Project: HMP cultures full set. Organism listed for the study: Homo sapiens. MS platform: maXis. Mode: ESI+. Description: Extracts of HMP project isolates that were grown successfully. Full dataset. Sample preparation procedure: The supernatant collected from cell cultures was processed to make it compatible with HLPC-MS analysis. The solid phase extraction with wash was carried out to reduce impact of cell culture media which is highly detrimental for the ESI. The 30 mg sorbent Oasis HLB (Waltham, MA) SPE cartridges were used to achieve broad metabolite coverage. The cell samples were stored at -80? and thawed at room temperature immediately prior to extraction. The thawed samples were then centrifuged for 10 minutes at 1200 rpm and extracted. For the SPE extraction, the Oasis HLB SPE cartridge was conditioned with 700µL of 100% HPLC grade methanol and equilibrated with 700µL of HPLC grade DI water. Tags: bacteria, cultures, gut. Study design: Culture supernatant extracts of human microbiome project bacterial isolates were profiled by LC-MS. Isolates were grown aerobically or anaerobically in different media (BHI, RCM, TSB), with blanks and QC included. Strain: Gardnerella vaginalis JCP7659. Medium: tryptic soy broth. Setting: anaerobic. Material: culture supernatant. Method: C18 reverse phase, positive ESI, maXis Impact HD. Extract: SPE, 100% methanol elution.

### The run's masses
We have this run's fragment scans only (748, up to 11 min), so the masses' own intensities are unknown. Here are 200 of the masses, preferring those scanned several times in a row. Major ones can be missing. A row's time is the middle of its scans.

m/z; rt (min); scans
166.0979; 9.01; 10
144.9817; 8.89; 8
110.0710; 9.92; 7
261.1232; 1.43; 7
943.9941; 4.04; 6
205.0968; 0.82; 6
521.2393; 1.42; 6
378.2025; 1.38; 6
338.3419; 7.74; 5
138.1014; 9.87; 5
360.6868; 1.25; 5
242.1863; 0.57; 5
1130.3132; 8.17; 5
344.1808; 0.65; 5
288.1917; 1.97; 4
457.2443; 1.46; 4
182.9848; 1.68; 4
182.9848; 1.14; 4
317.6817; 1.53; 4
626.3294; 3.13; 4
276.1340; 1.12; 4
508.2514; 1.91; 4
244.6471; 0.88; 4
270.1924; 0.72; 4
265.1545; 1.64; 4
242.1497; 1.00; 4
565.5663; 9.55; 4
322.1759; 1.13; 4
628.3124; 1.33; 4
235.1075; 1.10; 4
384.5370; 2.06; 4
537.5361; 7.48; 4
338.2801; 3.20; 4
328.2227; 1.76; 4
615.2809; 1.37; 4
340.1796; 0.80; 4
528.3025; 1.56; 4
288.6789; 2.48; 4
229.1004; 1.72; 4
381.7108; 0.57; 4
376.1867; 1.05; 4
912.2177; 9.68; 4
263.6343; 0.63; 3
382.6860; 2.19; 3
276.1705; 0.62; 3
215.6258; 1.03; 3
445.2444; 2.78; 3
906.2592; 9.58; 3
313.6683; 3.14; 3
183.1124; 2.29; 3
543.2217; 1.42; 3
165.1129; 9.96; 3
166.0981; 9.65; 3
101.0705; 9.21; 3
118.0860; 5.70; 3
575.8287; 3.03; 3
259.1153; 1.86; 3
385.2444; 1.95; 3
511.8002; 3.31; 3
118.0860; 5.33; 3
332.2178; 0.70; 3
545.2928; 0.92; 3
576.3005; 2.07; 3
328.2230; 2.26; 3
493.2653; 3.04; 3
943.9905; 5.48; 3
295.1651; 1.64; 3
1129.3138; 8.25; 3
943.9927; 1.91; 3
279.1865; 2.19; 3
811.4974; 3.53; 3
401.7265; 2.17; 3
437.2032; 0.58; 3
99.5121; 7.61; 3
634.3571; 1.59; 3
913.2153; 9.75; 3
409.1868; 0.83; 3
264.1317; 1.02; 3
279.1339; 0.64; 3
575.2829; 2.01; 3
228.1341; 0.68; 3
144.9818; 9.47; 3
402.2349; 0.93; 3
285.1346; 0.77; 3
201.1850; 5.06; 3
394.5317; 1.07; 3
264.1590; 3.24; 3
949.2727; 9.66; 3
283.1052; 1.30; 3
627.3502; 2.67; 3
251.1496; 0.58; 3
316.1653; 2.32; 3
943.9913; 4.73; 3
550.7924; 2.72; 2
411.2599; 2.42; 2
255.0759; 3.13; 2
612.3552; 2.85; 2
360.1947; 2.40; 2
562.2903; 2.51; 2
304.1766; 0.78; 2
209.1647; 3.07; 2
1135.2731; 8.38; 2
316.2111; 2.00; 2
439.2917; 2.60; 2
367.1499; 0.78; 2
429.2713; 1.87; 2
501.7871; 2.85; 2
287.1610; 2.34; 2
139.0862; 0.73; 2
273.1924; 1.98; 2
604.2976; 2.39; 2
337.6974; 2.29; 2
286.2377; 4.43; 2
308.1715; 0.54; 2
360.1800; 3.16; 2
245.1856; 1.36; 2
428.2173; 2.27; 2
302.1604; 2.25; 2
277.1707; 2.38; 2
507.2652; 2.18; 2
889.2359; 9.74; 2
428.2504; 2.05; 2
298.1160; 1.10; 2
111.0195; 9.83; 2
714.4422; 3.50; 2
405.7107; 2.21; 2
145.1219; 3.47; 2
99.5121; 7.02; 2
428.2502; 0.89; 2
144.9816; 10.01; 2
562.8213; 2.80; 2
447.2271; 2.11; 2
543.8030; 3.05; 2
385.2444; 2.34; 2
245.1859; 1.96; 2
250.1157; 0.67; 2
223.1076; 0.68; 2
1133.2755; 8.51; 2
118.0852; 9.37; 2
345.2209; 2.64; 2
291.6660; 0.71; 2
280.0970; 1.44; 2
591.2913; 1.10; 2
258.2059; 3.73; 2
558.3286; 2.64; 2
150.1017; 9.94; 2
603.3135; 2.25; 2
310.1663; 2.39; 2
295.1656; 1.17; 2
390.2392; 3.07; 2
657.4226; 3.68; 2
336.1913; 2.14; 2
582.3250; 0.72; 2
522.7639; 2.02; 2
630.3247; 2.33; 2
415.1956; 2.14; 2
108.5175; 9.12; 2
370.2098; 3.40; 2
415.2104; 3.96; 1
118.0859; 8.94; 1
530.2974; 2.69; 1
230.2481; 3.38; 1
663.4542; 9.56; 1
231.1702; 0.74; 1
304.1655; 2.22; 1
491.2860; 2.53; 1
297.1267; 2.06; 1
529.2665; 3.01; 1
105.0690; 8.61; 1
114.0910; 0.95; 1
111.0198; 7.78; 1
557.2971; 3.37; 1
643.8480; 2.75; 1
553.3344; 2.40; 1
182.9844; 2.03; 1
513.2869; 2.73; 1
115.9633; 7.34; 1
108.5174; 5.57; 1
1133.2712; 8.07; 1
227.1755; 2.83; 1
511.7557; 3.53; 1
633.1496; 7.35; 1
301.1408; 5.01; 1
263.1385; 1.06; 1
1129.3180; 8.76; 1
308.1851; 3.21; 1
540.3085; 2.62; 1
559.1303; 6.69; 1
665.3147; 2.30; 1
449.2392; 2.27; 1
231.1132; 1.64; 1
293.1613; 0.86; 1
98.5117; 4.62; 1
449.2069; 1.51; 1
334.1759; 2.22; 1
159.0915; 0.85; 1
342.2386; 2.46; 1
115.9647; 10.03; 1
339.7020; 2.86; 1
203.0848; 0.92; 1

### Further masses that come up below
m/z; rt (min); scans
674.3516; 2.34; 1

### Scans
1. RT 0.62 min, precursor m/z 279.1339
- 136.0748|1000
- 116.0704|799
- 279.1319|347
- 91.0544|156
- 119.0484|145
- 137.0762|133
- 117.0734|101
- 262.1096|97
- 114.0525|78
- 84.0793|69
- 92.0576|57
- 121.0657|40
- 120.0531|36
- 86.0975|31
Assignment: [M+H]+ of C14H18N2O4. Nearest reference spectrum tyrosyl-proline, NC(Cc1ccc(O)cc1)C(=O)N1CCCC1C(=O)O; the fit is partial, so an isomer is as likely.
Fragment ions: 279.1319 precursor; 136.0748 C8H10NO+ loss of C6H9NO3; 121.0657 C8H9O+ loss of C6H10N2O3; 119.0484 C8H7O+ loss of C6H12N2O3; 116.0704 C5H10NO2+ loss of C9H9NO2; 91.0544 C7H7+ loss of C7H12N2O4; 84.0793 C5H10N+ loss of C9H9NO4

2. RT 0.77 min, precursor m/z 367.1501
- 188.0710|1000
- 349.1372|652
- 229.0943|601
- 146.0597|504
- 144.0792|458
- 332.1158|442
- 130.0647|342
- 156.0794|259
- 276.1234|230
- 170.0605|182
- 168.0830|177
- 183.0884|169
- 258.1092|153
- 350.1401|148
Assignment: Likely 1-beta-D-Glucopyranosyl-L-tryptophan, NC(Cc1cn(C2OC(CO)C(O)C(O)C2O)c2ccccc12)C(=O)O or a close isomer (C17H22N2O7, [M+H]+).
Fragment ions: 349.1372 C17H21N2O6+ loss of H2O; 276.1234 C15H18NO4+ loss of C2H5NO3; 258.1092 C12H18O6+•; 229.0943 C10H15NO5+•; 188.0710 C11H10NO2+ loss of C6H13NO5; 183.0884 C9H13NO3+•; 170.0605 C11H8NO+ loss of C6H15NO6; 156.0794 C11H10N+; 146.0597 C9H8NO+; 144.0792 C10H10N+; 130.0647 C9H8N+
Candidates for C17H22N2O7 [M+H]+, with the chance of each: 10% 1-beta-D-Glucopyranosyl-L-tryptophan, NC(Cc1cn(C2OC(CO)C(O)C(O)C2O)c2ccccc12)C(=O)O; 10% Tryptophan 2-C-mannoside, NC(Cc1c(C2OC(CO)C(O)C(O)C2O)[nH]c2ccccc12)C(=O)O; 80% not listed

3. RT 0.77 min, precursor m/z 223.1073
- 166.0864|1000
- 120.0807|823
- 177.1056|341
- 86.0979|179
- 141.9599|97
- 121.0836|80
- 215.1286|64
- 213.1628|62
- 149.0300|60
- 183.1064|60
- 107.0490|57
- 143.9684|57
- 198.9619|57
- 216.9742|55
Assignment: Likely Glycyl-phenylalanine, NCC(=O)NC(Cc1ccccc1)C(=O)O or a close isomer (C11H14N2O3, [M+H]+). A better scan would help confirm this.
Fragment ions: 166.0864 C9H12NO2+ loss of C2H3NO; 120.0807 C8H10N+ loss of C3H5NO3; 107.0490 C7H7O+ loss of C4H8N2O2

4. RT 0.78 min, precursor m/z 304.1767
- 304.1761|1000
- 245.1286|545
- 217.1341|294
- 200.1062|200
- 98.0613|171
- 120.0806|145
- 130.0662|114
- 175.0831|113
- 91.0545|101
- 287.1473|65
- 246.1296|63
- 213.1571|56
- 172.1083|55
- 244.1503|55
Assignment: Likely N=C(N)NCCCC1NC(=O)C(Cc2ccccc2)NC1=O or a close isomer (C15H21N5O2, [M+H]+).
Fragment ions: 304.1761 precursor; 287.1473 C15H19N4O2+ loss of NH3; 245.1286 C14H17N2O2+ loss of CH5N3; 217.1341 C13H17N2O+ loss of C2H5N3O; 200.1062 C13H14NO+ loss of C2H8N4O; 172.1083 C7H14N3O2+ loss of C8H8N2; 120.0806 C8H10N+ loss of C7H12N4O2; 91.0545 C7H7+

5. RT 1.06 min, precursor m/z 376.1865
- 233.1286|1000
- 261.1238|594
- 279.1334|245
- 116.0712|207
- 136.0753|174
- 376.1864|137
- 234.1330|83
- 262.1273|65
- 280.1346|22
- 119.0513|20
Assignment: Likely Pro-Tyr-Pro, O=C(NC(Cc1ccc(O)cc1)C(=O)N1CCCC1C(=O)O)C1CCCN1 or a close isomer (C19H25N3O5, [M+H]+).
Fragment ions: 376.1864 precursor; 279.1334 C14H19N2O4+ loss of C5H7NO; 261.1238 C14H17N2O3+ loss of C5H9NO2; 233.1286 C13H17N2O2+ loss of C6H9NO3; 136.0753 C8H10NO+; 116.0712 C5H10NO2+

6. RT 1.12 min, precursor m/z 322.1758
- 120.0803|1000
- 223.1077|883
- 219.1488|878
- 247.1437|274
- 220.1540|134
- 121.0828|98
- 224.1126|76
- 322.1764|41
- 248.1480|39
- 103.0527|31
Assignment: Likely Val-Phe-Gly, CC(C)C(N)C(=O)NC(Cc1ccccc1)C(=O)NCC(=O)O or a close isomer (C16H23N3O4, [M+H]+).
Fragment ions: 322.1764 precursor; 247.1437 C14H19N2O2+ loss of C2H5NO2; 223.1077 C11H15N2O3+ loss of C5H9NO; 219.1488 C13H19N2O+ loss of C3H5NO3; 120.0803 C8H10N+

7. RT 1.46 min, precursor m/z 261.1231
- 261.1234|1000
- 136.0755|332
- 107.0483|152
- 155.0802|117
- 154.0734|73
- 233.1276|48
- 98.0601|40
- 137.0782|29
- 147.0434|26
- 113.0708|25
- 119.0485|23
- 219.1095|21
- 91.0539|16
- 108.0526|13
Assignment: Formula C14H16N2O3, ion [M+H]+. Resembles cyclo(tyrosyl-prolyl) (Oc1ccc(CC2N=C(O)C3CCCN3C2=O)cc1) but not peak for peak; possibly an isomer.
Fragment ions: 261.1234 precursor; 233.1276 C13H17N2O2+ loss of CO; 155.0802 C7H11N2O2+ loss of C7H6O; 154.0734 C7H10N2O2+•; 147.0434 C9H7O2+ loss of C5H10N2O; 136.0755 C8H10NO+ loss of C6H7NO2; 119.0485 C8H7O+ loss of C6H10N2O2; 113.0708 C5H9N2O+ loss of C9H8O2; 107.0483 C7H7O+ loss of C7H10N2O2; 98.0601 C5H8NO+ loss of C9H9NO2; 91.0539 C7H7+ loss of C7H10N2O3

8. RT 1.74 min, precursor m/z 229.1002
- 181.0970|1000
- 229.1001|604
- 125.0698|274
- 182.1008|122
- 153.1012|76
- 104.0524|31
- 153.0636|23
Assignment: Tentatively cyclo(methionylpropyl), CSCCC1NC(=O)C2CCCN2C1=O or a related isomer (C10H16N2O2S, [M+H]+).
Fragment ions: 229.1001 precursor; 181.0970 C9H13N2O2+ loss of CH4S; 153.1012 C8H13N2O+ loss of C2H4OS; 125.0698 C6H9N2O+ loss of C4H8OS

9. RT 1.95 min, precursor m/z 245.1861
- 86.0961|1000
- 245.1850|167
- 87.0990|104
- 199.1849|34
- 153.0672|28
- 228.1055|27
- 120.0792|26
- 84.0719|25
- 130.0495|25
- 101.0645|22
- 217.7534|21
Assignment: Tentatively Leucylleucine, CC(C)CC(N)C(=O)NC(CC(C)C)C(=O)O or a related isomer (C12H24N2O3, [M+H]+). A better scan would help confirm this.
Fragment ions: 245.1850 precursor; 86.0961 C5H12N+ loss of C7H13NO3
Candidates for C12H24N2O3 [M+H]+, with the chance of each: 35% Leucylleucine, CC(C)CC(N)C(=O)NC(CC(C)C)C(=O)O; 4% H-Leu-Ile-OH, CCC(C)C(NC(=O)C(N)CC(C)C)C(=O)O; 61% not listed

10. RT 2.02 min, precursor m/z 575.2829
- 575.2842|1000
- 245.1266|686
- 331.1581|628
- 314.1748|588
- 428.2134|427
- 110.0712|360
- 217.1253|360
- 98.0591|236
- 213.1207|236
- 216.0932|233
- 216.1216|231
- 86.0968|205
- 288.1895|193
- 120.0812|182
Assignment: Tentatively NC(=O)CCC(NC(=O)C1CCCN1C(=O)C1CCCN1C(=O)C(N)Cc1ccccc1)C(=O)NC(CO)C(=O)O or a related isomer (C27H38N6O8, [M+H]+).
Fragment ions: 575.2842 precursor; 314.1748 C19H24NO3+; 245.1266 C14H17N2O2+; 216.1216 C10H18NO4+; 213.1207 C8H15N5O2+•; 120.0812 C8H10N+; 110.0712 C5H8N3+; 98.0591 C5H8NO+; 86.0968 C5H12N+

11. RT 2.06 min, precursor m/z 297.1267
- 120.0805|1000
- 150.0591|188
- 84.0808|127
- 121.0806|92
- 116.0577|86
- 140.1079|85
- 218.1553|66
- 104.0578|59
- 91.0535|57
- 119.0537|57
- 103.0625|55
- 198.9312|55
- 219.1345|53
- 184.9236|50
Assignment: Likely H-Phe-Met-OH, CSCCC(NC(=O)C(N)Cc1ccccc1)C(=O)O or a close isomer (C14H20N2O3S, [M+H]+). Class: Carboxylic acids and derivatives.
Fragment ions: 150.0591 C5H12NO2S+ loss of C9H9NO; 120.0805 C8H10N+ loss of C6H11NO3S; 91.0535 C7H7+; 84.0808 C5H10N+

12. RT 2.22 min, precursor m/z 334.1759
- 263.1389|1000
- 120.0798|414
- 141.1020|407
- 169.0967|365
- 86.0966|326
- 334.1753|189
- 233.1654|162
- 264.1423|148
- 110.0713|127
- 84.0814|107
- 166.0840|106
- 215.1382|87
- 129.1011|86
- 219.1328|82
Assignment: Likely Ala-Pro-Phe, CC(N)C(=O)N1CCCC1C(=O)NC(Cc1ccccc1)C(=O)O or a close isomer (C17H23N3O4, [M+H]+).
Fragment ions: 334.1753 precursor; 263.1389 C14H19N2O3+ loss of C3H5NO; 233.1654 C14H21N2O+ loss of C3H3NO3; 219.1328 C9H19N2O4+ loss of C8H5N; 215.1382 C10H19N2O3+ loss of C7H5NO; 169.0967 C8H13N2O2+ loss of C9H11NO2; 141.1020 C7H13N2O+ loss of C10H11NO3; 129.1011 C6H13N2O+; 120.0798 C8H10N+; 110.0713 C5H8N3+; 86.0966 C5H12N+; 84.0814 C5H10N+

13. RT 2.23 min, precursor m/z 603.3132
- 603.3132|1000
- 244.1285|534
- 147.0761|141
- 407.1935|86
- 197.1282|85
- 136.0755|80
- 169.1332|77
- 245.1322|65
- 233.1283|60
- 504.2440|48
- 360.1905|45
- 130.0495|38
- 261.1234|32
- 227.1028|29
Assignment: Likely CC(C)C(N)C(=O)N1CCCC1C(=O)NC(Cc1ccc(O)cc1)C(=O)N1CCCC1C(=O)NC(CCC(N)=O)C(=O)O or a close isomer (C29H42N6O8, [M+H]+).
Fragment ions: 603.3132 precursor; 504.2440 C24H34N5O7+ loss of C5H9NO; 360.1905 C19H26N3O4+; 261.1234 C14H17N2O3+; 244.1285 C10H18N3O4+; 233.1283 C13H17N2O2+; 197.1282 C10H17N2O2+; 169.1332 C9H17N2O+; 147.0761 C5H11N2O3+; 136.0755 C8H10NO+; 130.0495 C5H8NO3+

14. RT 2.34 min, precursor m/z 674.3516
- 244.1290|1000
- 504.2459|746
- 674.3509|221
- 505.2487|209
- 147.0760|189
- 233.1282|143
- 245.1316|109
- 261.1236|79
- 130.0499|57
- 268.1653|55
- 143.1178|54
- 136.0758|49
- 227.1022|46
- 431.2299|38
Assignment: Tentatively CC(N)C(=O)NC(C(=O)N1CCCC1C(=O)NC(Cc1ccc(O)cc1)C(=O)N1CCCC1C(=O)NC(CCC(N)=O)C(=O)O)C(C)C or a related isomer (C32H47N7O9, [M+H]+).
Fragment ions: 674.3509 precursor; 268.1653 C13H22N3O3+; 261.1236 C14H17N2O3+; 233.1282 C13H17N2O2+; 147.0760 C5H11N2O3+; 143.1178 C7H15N2O+; 136.0758 C8H10NO+; 130.0499 C5H8NO3+

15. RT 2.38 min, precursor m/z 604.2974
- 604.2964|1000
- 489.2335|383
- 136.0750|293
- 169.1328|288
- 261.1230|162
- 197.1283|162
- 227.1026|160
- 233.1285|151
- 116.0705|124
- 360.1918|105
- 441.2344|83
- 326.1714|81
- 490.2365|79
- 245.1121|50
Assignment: Likely beta-casochemotide-1, CC(C)C(NC(=O)C1CCCN1C(=O)C(N)Cc1ccc(O)cc1)C(=O)NC(CCC(=O)O)C(=O)N1CCCC1C(=O)O or a close isomer (C29H41N5O9, [M+H]+).
Fragment ions: 604.2964 precursor; 489.2335 C24H33N4O7+ loss of C5H9NO2; 360.1918 C19H26N3O4+; 326.1714 C15H24N3O5+; 261.1230 C14H17N2O3+; 245.1121 C10H17N2O5+; 233.1285 C13H17N2O2+; 227.1026 C10H15N2O4+; 197.1283 C10H17N2O2+; 169.1328 C9H17N2O+; 136.0750 C8H10NO+; 116.0705 C5H10NO2+

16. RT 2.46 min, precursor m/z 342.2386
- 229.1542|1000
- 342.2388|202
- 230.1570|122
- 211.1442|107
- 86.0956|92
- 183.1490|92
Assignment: Putatively diprotin A (C17H31N3O4, [M+H]+): CCC(C)C(N)C(=O)N1CCCC1C(=O)NC(C(=O)O)C(C)CC A positional isomer or stereoisomer could give the same spectrum.
Fragment ions: 342.2388 precursor; 229.1542 C11H21N2O3+ loss of C6H11NO; 211.1442 C11H19N2O2+ loss of C6H13NO2; 183.1490 C10H19N2O+ loss of C7H13NO3; 86.0956 C5H12N+

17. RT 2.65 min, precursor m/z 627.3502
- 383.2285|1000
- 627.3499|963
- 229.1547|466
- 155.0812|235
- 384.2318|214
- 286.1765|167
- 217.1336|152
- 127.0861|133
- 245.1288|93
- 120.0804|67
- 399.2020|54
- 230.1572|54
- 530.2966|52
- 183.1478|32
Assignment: Likely Isoleucine, L-prolyl-phenylalanyl-prolylglycyl-prolyl-, CCC(C)C(NC(=O)C1CCCN1C(=O)CNC(=O)C1CCCN1C(=O)C(Cc1ccccc1)NC(=O)C1CCCN1)C(=O)O or a close isomer (C32H46N6O7, [M+H]+).
Fragment ions: 627.3499 precursor; 530.2966 C27H40N5O6+ loss of C5H7NO; 399.2020 C21H27N4O4+; 383.2285 C18H31N4O5+; 286.1765 C13H24N3O4+; 245.1288 C14H17N2O2+; 229.1547 C11H21N2O3+; 217.1336 C13H17N2O+; 155.0812 C7H11N2O2+; 127.0861 C6H11N2O+; 120.0804 C8H10N+

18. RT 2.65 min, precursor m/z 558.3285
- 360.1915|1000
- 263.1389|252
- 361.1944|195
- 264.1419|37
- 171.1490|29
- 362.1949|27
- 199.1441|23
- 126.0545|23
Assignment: Likely CC(C)C(N)C(=O)NC(C(=O)N1CCCC1C(=O)N1CCCC1C(=O)NC(Cc1ccccc1)C(=O)O)C(C)C or a close isomer (C29H43N5O6, [M+H]+).
Fragment ions: 360.1915 C19H26N3O4+ loss of C10H18N2O2; 263.1389 C14H19N2O3+

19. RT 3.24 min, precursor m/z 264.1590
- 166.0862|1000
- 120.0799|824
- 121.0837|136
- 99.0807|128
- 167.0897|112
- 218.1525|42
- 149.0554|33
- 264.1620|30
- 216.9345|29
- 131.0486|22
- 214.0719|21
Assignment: [M+H]+ of Phe-C6:0 (C15H21NO3); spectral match. O=C(O)C(Cc1ccccc1)NC(=O)CCCCC.
Fragment ions: 218.1525 C14H20NO+ loss of CH2O2; 166.0862 C9H12NO2+ (piece *NC(Cc1ccccc1)C(=O)O); 131.0486 C9H7O+ loss of C6H15NO2; 120.0799 C8H10N+ phenylalanine immonium; 99.0807 C6H11O+ (piece *C(=O)CCCCC)

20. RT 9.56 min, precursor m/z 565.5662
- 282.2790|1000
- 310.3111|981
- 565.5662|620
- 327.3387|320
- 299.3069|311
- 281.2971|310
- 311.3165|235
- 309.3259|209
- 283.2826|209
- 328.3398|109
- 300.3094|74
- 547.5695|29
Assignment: Likely N-[2-(hexadecanoylamino)ethyl]octadecanamide, CCCCCCCCCCCCCCCCCC(=O)NCCNC(=O)CCCCCCCCCCCCCCC or a close isomer (C36H72N2O2, [M+H]+).
Fragment ions: 565.5662 precursor; 310.3111 C20H40NO+; 309.3259 C20H41N2+; 299.3069 C18H39N2O+; 282.2790 C18H36NO+

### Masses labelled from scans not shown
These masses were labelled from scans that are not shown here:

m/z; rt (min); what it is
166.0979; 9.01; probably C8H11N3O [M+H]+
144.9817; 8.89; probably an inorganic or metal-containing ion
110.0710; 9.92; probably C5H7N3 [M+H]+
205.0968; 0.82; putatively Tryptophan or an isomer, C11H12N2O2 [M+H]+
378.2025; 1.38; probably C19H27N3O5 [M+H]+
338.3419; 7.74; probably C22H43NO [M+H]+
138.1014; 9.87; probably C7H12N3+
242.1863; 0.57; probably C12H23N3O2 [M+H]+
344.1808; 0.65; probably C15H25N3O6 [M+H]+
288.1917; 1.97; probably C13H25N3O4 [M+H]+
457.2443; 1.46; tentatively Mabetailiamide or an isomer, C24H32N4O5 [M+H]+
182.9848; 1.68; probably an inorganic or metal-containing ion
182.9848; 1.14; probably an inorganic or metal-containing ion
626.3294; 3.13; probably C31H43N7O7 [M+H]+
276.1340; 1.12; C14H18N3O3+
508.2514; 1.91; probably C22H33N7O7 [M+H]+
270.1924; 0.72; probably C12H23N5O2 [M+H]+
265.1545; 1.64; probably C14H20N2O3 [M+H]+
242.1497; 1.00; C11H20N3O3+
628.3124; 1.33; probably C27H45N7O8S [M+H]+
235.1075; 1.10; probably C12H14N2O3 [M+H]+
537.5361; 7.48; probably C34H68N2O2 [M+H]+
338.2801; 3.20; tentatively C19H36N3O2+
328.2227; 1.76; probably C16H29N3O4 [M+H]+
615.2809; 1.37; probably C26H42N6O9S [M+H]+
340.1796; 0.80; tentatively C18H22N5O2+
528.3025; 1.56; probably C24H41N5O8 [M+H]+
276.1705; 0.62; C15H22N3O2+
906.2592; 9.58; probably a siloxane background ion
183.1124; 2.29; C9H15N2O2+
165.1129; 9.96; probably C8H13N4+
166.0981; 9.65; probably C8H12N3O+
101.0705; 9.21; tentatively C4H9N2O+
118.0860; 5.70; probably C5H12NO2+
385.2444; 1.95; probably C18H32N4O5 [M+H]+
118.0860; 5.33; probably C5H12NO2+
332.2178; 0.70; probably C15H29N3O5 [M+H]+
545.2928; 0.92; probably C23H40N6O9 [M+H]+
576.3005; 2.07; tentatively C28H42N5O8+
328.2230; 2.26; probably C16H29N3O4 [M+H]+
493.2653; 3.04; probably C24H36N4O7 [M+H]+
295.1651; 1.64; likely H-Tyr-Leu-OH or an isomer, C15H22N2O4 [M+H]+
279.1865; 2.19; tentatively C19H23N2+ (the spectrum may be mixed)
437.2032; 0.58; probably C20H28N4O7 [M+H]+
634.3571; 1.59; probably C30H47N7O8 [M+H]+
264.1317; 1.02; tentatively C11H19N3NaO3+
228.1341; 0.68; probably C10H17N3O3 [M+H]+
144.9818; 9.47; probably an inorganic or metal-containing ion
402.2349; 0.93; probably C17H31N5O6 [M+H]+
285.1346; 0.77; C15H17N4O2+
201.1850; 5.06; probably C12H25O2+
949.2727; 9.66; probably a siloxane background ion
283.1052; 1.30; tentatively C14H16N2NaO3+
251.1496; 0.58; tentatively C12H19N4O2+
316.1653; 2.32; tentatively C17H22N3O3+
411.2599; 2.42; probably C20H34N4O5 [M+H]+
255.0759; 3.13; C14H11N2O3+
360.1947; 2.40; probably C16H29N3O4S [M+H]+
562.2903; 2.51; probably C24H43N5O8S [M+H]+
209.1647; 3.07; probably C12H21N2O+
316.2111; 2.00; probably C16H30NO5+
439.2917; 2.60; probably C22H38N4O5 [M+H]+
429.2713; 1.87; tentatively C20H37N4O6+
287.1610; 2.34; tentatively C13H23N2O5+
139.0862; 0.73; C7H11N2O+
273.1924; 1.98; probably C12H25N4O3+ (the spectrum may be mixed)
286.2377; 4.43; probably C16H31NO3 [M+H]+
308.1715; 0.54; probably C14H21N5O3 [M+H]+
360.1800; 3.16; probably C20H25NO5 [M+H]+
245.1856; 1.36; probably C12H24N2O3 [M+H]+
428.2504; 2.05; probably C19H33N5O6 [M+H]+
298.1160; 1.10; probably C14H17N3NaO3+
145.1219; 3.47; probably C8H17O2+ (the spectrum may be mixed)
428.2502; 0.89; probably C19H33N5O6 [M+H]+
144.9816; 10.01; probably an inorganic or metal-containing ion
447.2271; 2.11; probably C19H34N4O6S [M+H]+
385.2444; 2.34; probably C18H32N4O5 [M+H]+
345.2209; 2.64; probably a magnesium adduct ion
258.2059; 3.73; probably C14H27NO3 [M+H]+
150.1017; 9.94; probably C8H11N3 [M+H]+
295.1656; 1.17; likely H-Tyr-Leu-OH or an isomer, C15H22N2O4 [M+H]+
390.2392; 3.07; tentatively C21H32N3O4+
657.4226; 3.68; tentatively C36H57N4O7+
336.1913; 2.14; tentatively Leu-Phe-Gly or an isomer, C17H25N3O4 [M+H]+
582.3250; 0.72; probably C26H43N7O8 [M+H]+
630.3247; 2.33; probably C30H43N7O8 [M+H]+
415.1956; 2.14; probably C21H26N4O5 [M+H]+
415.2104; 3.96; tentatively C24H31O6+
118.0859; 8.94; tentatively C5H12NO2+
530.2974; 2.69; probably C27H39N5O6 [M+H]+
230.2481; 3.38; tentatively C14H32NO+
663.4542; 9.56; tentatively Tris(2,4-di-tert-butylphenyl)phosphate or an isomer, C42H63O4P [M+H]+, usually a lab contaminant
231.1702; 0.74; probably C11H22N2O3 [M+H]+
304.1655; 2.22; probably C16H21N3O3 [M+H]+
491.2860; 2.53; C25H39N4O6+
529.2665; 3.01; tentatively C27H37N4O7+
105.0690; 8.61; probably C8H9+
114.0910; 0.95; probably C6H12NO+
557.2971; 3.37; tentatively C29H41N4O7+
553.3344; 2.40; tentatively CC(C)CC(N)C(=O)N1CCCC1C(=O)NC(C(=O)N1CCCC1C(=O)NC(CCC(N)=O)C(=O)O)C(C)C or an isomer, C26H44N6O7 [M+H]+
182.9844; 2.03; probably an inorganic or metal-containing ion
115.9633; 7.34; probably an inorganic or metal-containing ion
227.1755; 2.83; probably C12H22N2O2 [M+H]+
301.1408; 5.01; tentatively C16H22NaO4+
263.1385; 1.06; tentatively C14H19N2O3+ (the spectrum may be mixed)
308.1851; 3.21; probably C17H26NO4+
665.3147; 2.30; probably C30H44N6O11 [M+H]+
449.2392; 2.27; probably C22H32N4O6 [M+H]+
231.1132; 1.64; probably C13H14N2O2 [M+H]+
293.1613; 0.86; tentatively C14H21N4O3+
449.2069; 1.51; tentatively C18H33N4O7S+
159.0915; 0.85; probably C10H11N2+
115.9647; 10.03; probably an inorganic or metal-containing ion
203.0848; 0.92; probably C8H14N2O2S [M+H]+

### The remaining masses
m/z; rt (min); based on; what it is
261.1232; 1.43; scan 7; tentatively cyclo(tyrosyl-prolyl) or an isomer, C14H16N2O3 [M+H]+
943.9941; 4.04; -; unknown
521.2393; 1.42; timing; probably [2M+H]+ of the molecule that gives 261.1232 (tentatively cyclo(tyrosyl-prolyl) or an isomer)
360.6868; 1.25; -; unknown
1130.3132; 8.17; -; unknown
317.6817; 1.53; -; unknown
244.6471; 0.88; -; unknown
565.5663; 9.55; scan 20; likely N-[2-(hexadecanoylamino)ethyl]octadecanamide or an isomer, C36H72N2O2 [M+H]+, usually a lab contaminant
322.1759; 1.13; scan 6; likely Val-Phe-Gly or an isomer, C16H23N3O4 [M+H]+
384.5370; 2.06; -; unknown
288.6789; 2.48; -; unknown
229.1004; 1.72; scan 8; tentatively cyclo(methionylpropyl) or an isomer, C10H16N2O2S [M+H]+
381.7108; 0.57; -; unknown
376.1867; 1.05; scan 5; likely Pro-Tyr-Pro or an isomer, C19H25N3O5 [M+H]+
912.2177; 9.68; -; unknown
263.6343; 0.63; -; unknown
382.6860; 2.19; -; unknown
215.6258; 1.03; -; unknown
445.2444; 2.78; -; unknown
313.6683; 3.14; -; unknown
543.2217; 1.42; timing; probably [2M+Na]+ of the molecule that gives 261.1232 (tentatively cyclo(tyrosyl-prolyl) or an isomer)
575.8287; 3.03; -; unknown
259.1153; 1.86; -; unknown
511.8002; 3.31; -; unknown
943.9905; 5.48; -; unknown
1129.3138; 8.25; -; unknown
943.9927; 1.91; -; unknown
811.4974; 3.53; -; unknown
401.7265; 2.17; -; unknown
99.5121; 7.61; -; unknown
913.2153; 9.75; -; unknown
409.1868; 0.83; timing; probably [2M+H]+ of the molecule that gives 205.0968 (putatively Tryptophan or an isomer)
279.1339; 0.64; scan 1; tentatively tyrosyl-proline or an isomer, C14H18N2O4 [M+H]+
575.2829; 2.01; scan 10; tentatively NC(=O)CCC(NC(=O)C1CCCN1C(=O)C1CCCN1C(=O)C(N)Cc1ccccc1)C(=O)NC(CO)C(=O)O or an isomer, C27H38N6O8 [M+H]+
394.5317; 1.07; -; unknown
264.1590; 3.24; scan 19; putatively Phe-C6:0, C15H21NO3 [M+H]+
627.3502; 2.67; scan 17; likely Isoleucine, L-prolyl-phenylalanyl-prolylglycyl-prolyl- or an isomer, C32H46N6O7 [M+H]+
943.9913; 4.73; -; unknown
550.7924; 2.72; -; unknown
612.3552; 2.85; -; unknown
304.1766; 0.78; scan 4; likely N=C(N)NCCCC1NC(=O)C(Cc2ccccc2)NC1=O or an isomer, C15H21N5O2 [M+H]+
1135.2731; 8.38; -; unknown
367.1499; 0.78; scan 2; likely 1-beta-D-Glucopyranosyl-L-tryptophan or an isomer, C17H22N2O7 [M+H]+
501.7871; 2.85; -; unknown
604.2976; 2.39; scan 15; likely beta-casochemotide-1 or an isomer, C29H41N5O9 [M+H]+
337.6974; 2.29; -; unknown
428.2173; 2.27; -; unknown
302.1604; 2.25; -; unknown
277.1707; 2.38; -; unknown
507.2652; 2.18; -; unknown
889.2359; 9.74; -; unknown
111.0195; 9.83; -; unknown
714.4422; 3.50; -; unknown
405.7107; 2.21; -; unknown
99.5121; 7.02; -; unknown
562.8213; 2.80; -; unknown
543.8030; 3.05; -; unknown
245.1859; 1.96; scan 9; tentatively Leucylleucine or an isomer, C12H24N2O3 [M+H]+
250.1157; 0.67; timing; probably [M+Na]+ of the molecule that gives 228.1341 (C10H17N3O3)
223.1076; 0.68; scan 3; likely Glycyl-phenylalanine or an isomer, C11H14N2O3 [M+H]+
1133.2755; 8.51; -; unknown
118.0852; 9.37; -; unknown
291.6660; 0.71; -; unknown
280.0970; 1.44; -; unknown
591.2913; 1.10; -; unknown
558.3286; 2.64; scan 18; likely CC(C)C(N)C(=O)NC(C(=O)N1CCCC1C(=O)N1CCCC1C(=O)NC(Cc1ccccc1)C(=O)O)C(C)C or an isomer, C29H43N5O6 [M+H]+
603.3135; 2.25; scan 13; likely CC(C)C(N)C(=O)N1CCCC1C(=O)NC(Cc1ccc(O)cc1)C(=O)N1CCCC1C(=O)NC(CCC(N)=O)C(=O)O or an isomer, C29H42N6O8 [M+H]+
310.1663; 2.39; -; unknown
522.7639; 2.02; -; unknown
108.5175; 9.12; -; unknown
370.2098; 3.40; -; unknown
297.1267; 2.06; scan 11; likely H-Phe-Met-OH or an isomer, C14H20N2O3S [M+H]+
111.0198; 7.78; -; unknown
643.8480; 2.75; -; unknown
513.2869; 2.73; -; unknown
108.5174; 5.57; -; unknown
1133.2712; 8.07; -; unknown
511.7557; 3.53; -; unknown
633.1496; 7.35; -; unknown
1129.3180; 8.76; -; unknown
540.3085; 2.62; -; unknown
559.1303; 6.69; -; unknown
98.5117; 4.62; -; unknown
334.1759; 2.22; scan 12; likely Ala-Pro-Phe or an isomer, C17H23N3O4 [M+H]+
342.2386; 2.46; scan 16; putatively diprotin A or an isomer, C17H31N3O4 [M+H]+
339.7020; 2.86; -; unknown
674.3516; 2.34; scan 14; tentatively CC(N)C(=O)NC(C(=O)N1CCCC1C(=O)NC(Cc1ccc(O)cc1)C(=O)N1CCCC1C(=O)NC(CCC(N)=O)C(=O)O)C(C)C or an isomer, C32H47N7O9 [M+H]+

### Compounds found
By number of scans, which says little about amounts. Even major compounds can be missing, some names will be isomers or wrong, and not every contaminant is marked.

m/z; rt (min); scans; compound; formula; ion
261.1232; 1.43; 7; tentatively cyclo(tyrosyl-prolyl) or an isomer; C14H16N2O3; [M+H]+
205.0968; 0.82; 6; putatively Tryptophan or an isomer; C11H12N2O2; [M+H]+
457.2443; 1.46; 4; tentatively Mabetailiamide or an isomer; C24H32N4O5; [M+H]+
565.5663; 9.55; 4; likely N-[2-(hexadecanoylamino)ethyl]octadecanamide or an isomer, usually a lab contaminant; C36H72N2O2; [M+H]+
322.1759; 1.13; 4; likely Val-Phe-Gly or an isomer; C16H23N3O4; [M+H]+
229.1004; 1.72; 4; tentatively cyclo(methionylpropyl) or an isomer; C10H16N2O2S; [M+H]+
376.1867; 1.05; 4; likely Pro-Tyr-Pro or an isomer; C19H25N3O5; [M+H]+
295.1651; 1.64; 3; likely H-Tyr-Leu-OH or an isomer; C15H22N2O4; [M+H]+
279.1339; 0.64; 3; tentatively tyrosyl-proline or an isomer; C14H18N2O4; [M+H]+
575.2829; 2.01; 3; tentatively NC(=O)CCC(NC(=O)C1CCCN1C(=O)C1CCCN1C(=O)C(N)Cc1ccccc1)C(=O)NC(CO)C(=O)O or an isomer; C27H38N6O8; [M+H]+
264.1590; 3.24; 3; putatively Phe-C6:0; C15H21NO3; [M+H]+
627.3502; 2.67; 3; likely Isoleucine, L-prolyl-phenylalanyl-prolylglycyl-prolyl- or an isomer; C32H46N6O7; [M+H]+
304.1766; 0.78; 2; likely N=C(N)NCCCC1NC(=O)C(Cc2ccccc2)NC1=O or an isomer; C15H21N5O2; [M+H]+
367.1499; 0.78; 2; likely 1-beta-D-Glucopyranosyl-L-tryptophan or an isomer; C17H22N2O7; [M+H]+
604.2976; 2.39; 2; likely beta-casochemotide-1 or an isomer; C29H41N5O9; [M+H]+
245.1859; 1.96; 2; tentatively Leucylleucine or an isomer; C12H24N2O3; [M+H]+
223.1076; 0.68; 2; likely Glycyl-phenylalanine or an isomer; C11H14N2O3; [M+H]+
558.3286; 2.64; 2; likely CC(C)C(N)C(=O)NC(C(=O)N1CCCC1C(=O)N1CCCC1C(=O)NC(Cc1ccccc1)C(=O)O)C(C)C or an isomer; C29H43N5O6; [M+H]+
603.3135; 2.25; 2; likely CC(C)C(N)C(=O)N1CCCC1C(=O)NC(Cc1ccc(O)cc1)C(=O)N1CCCC1C(=O)NC(CCC(N)=O)C(=O)O or an isomer; C29H42N6O8; [M+H]+
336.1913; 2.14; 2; tentatively Leu-Phe-Gly or an isomer; C17H25N3O4; [M+H]+
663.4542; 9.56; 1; tentatively Tris(2,4-di-tert-butylphenyl)phosphate or an isomer, usually a lab contaminant; C42H63O4P; [M+H]+
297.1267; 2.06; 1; likely H-Phe-Met-OH or an isomer; C14H20N2O3S; [M+H]+
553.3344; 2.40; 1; tentatively CC(C)CC(N)C(=O)N1CCCC1C(=O)NC(C(=O)N1CCCC1C(=O)NC(CCC(N)=O)C(=O)O)C(C)C or an isomer; C26H44N6O7; [M+H]+
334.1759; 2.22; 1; likely Ala-Pro-Phe or an isomer; C17H23N3O4; [M+H]+
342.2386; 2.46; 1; putatively diprotin A or an isomer; C17H31N3O4; [M+H]+
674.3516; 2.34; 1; tentatively CC(N)C(=O)NC(C(=O)N1CCCC1C(=O)NC(Cc1ccc(O)cc1)C(=O)N1CCCC1C(=O)NC(CCC(N)=O)C(=O)O)C(C)C or an isomer; C32H47N7O9; [M+H]+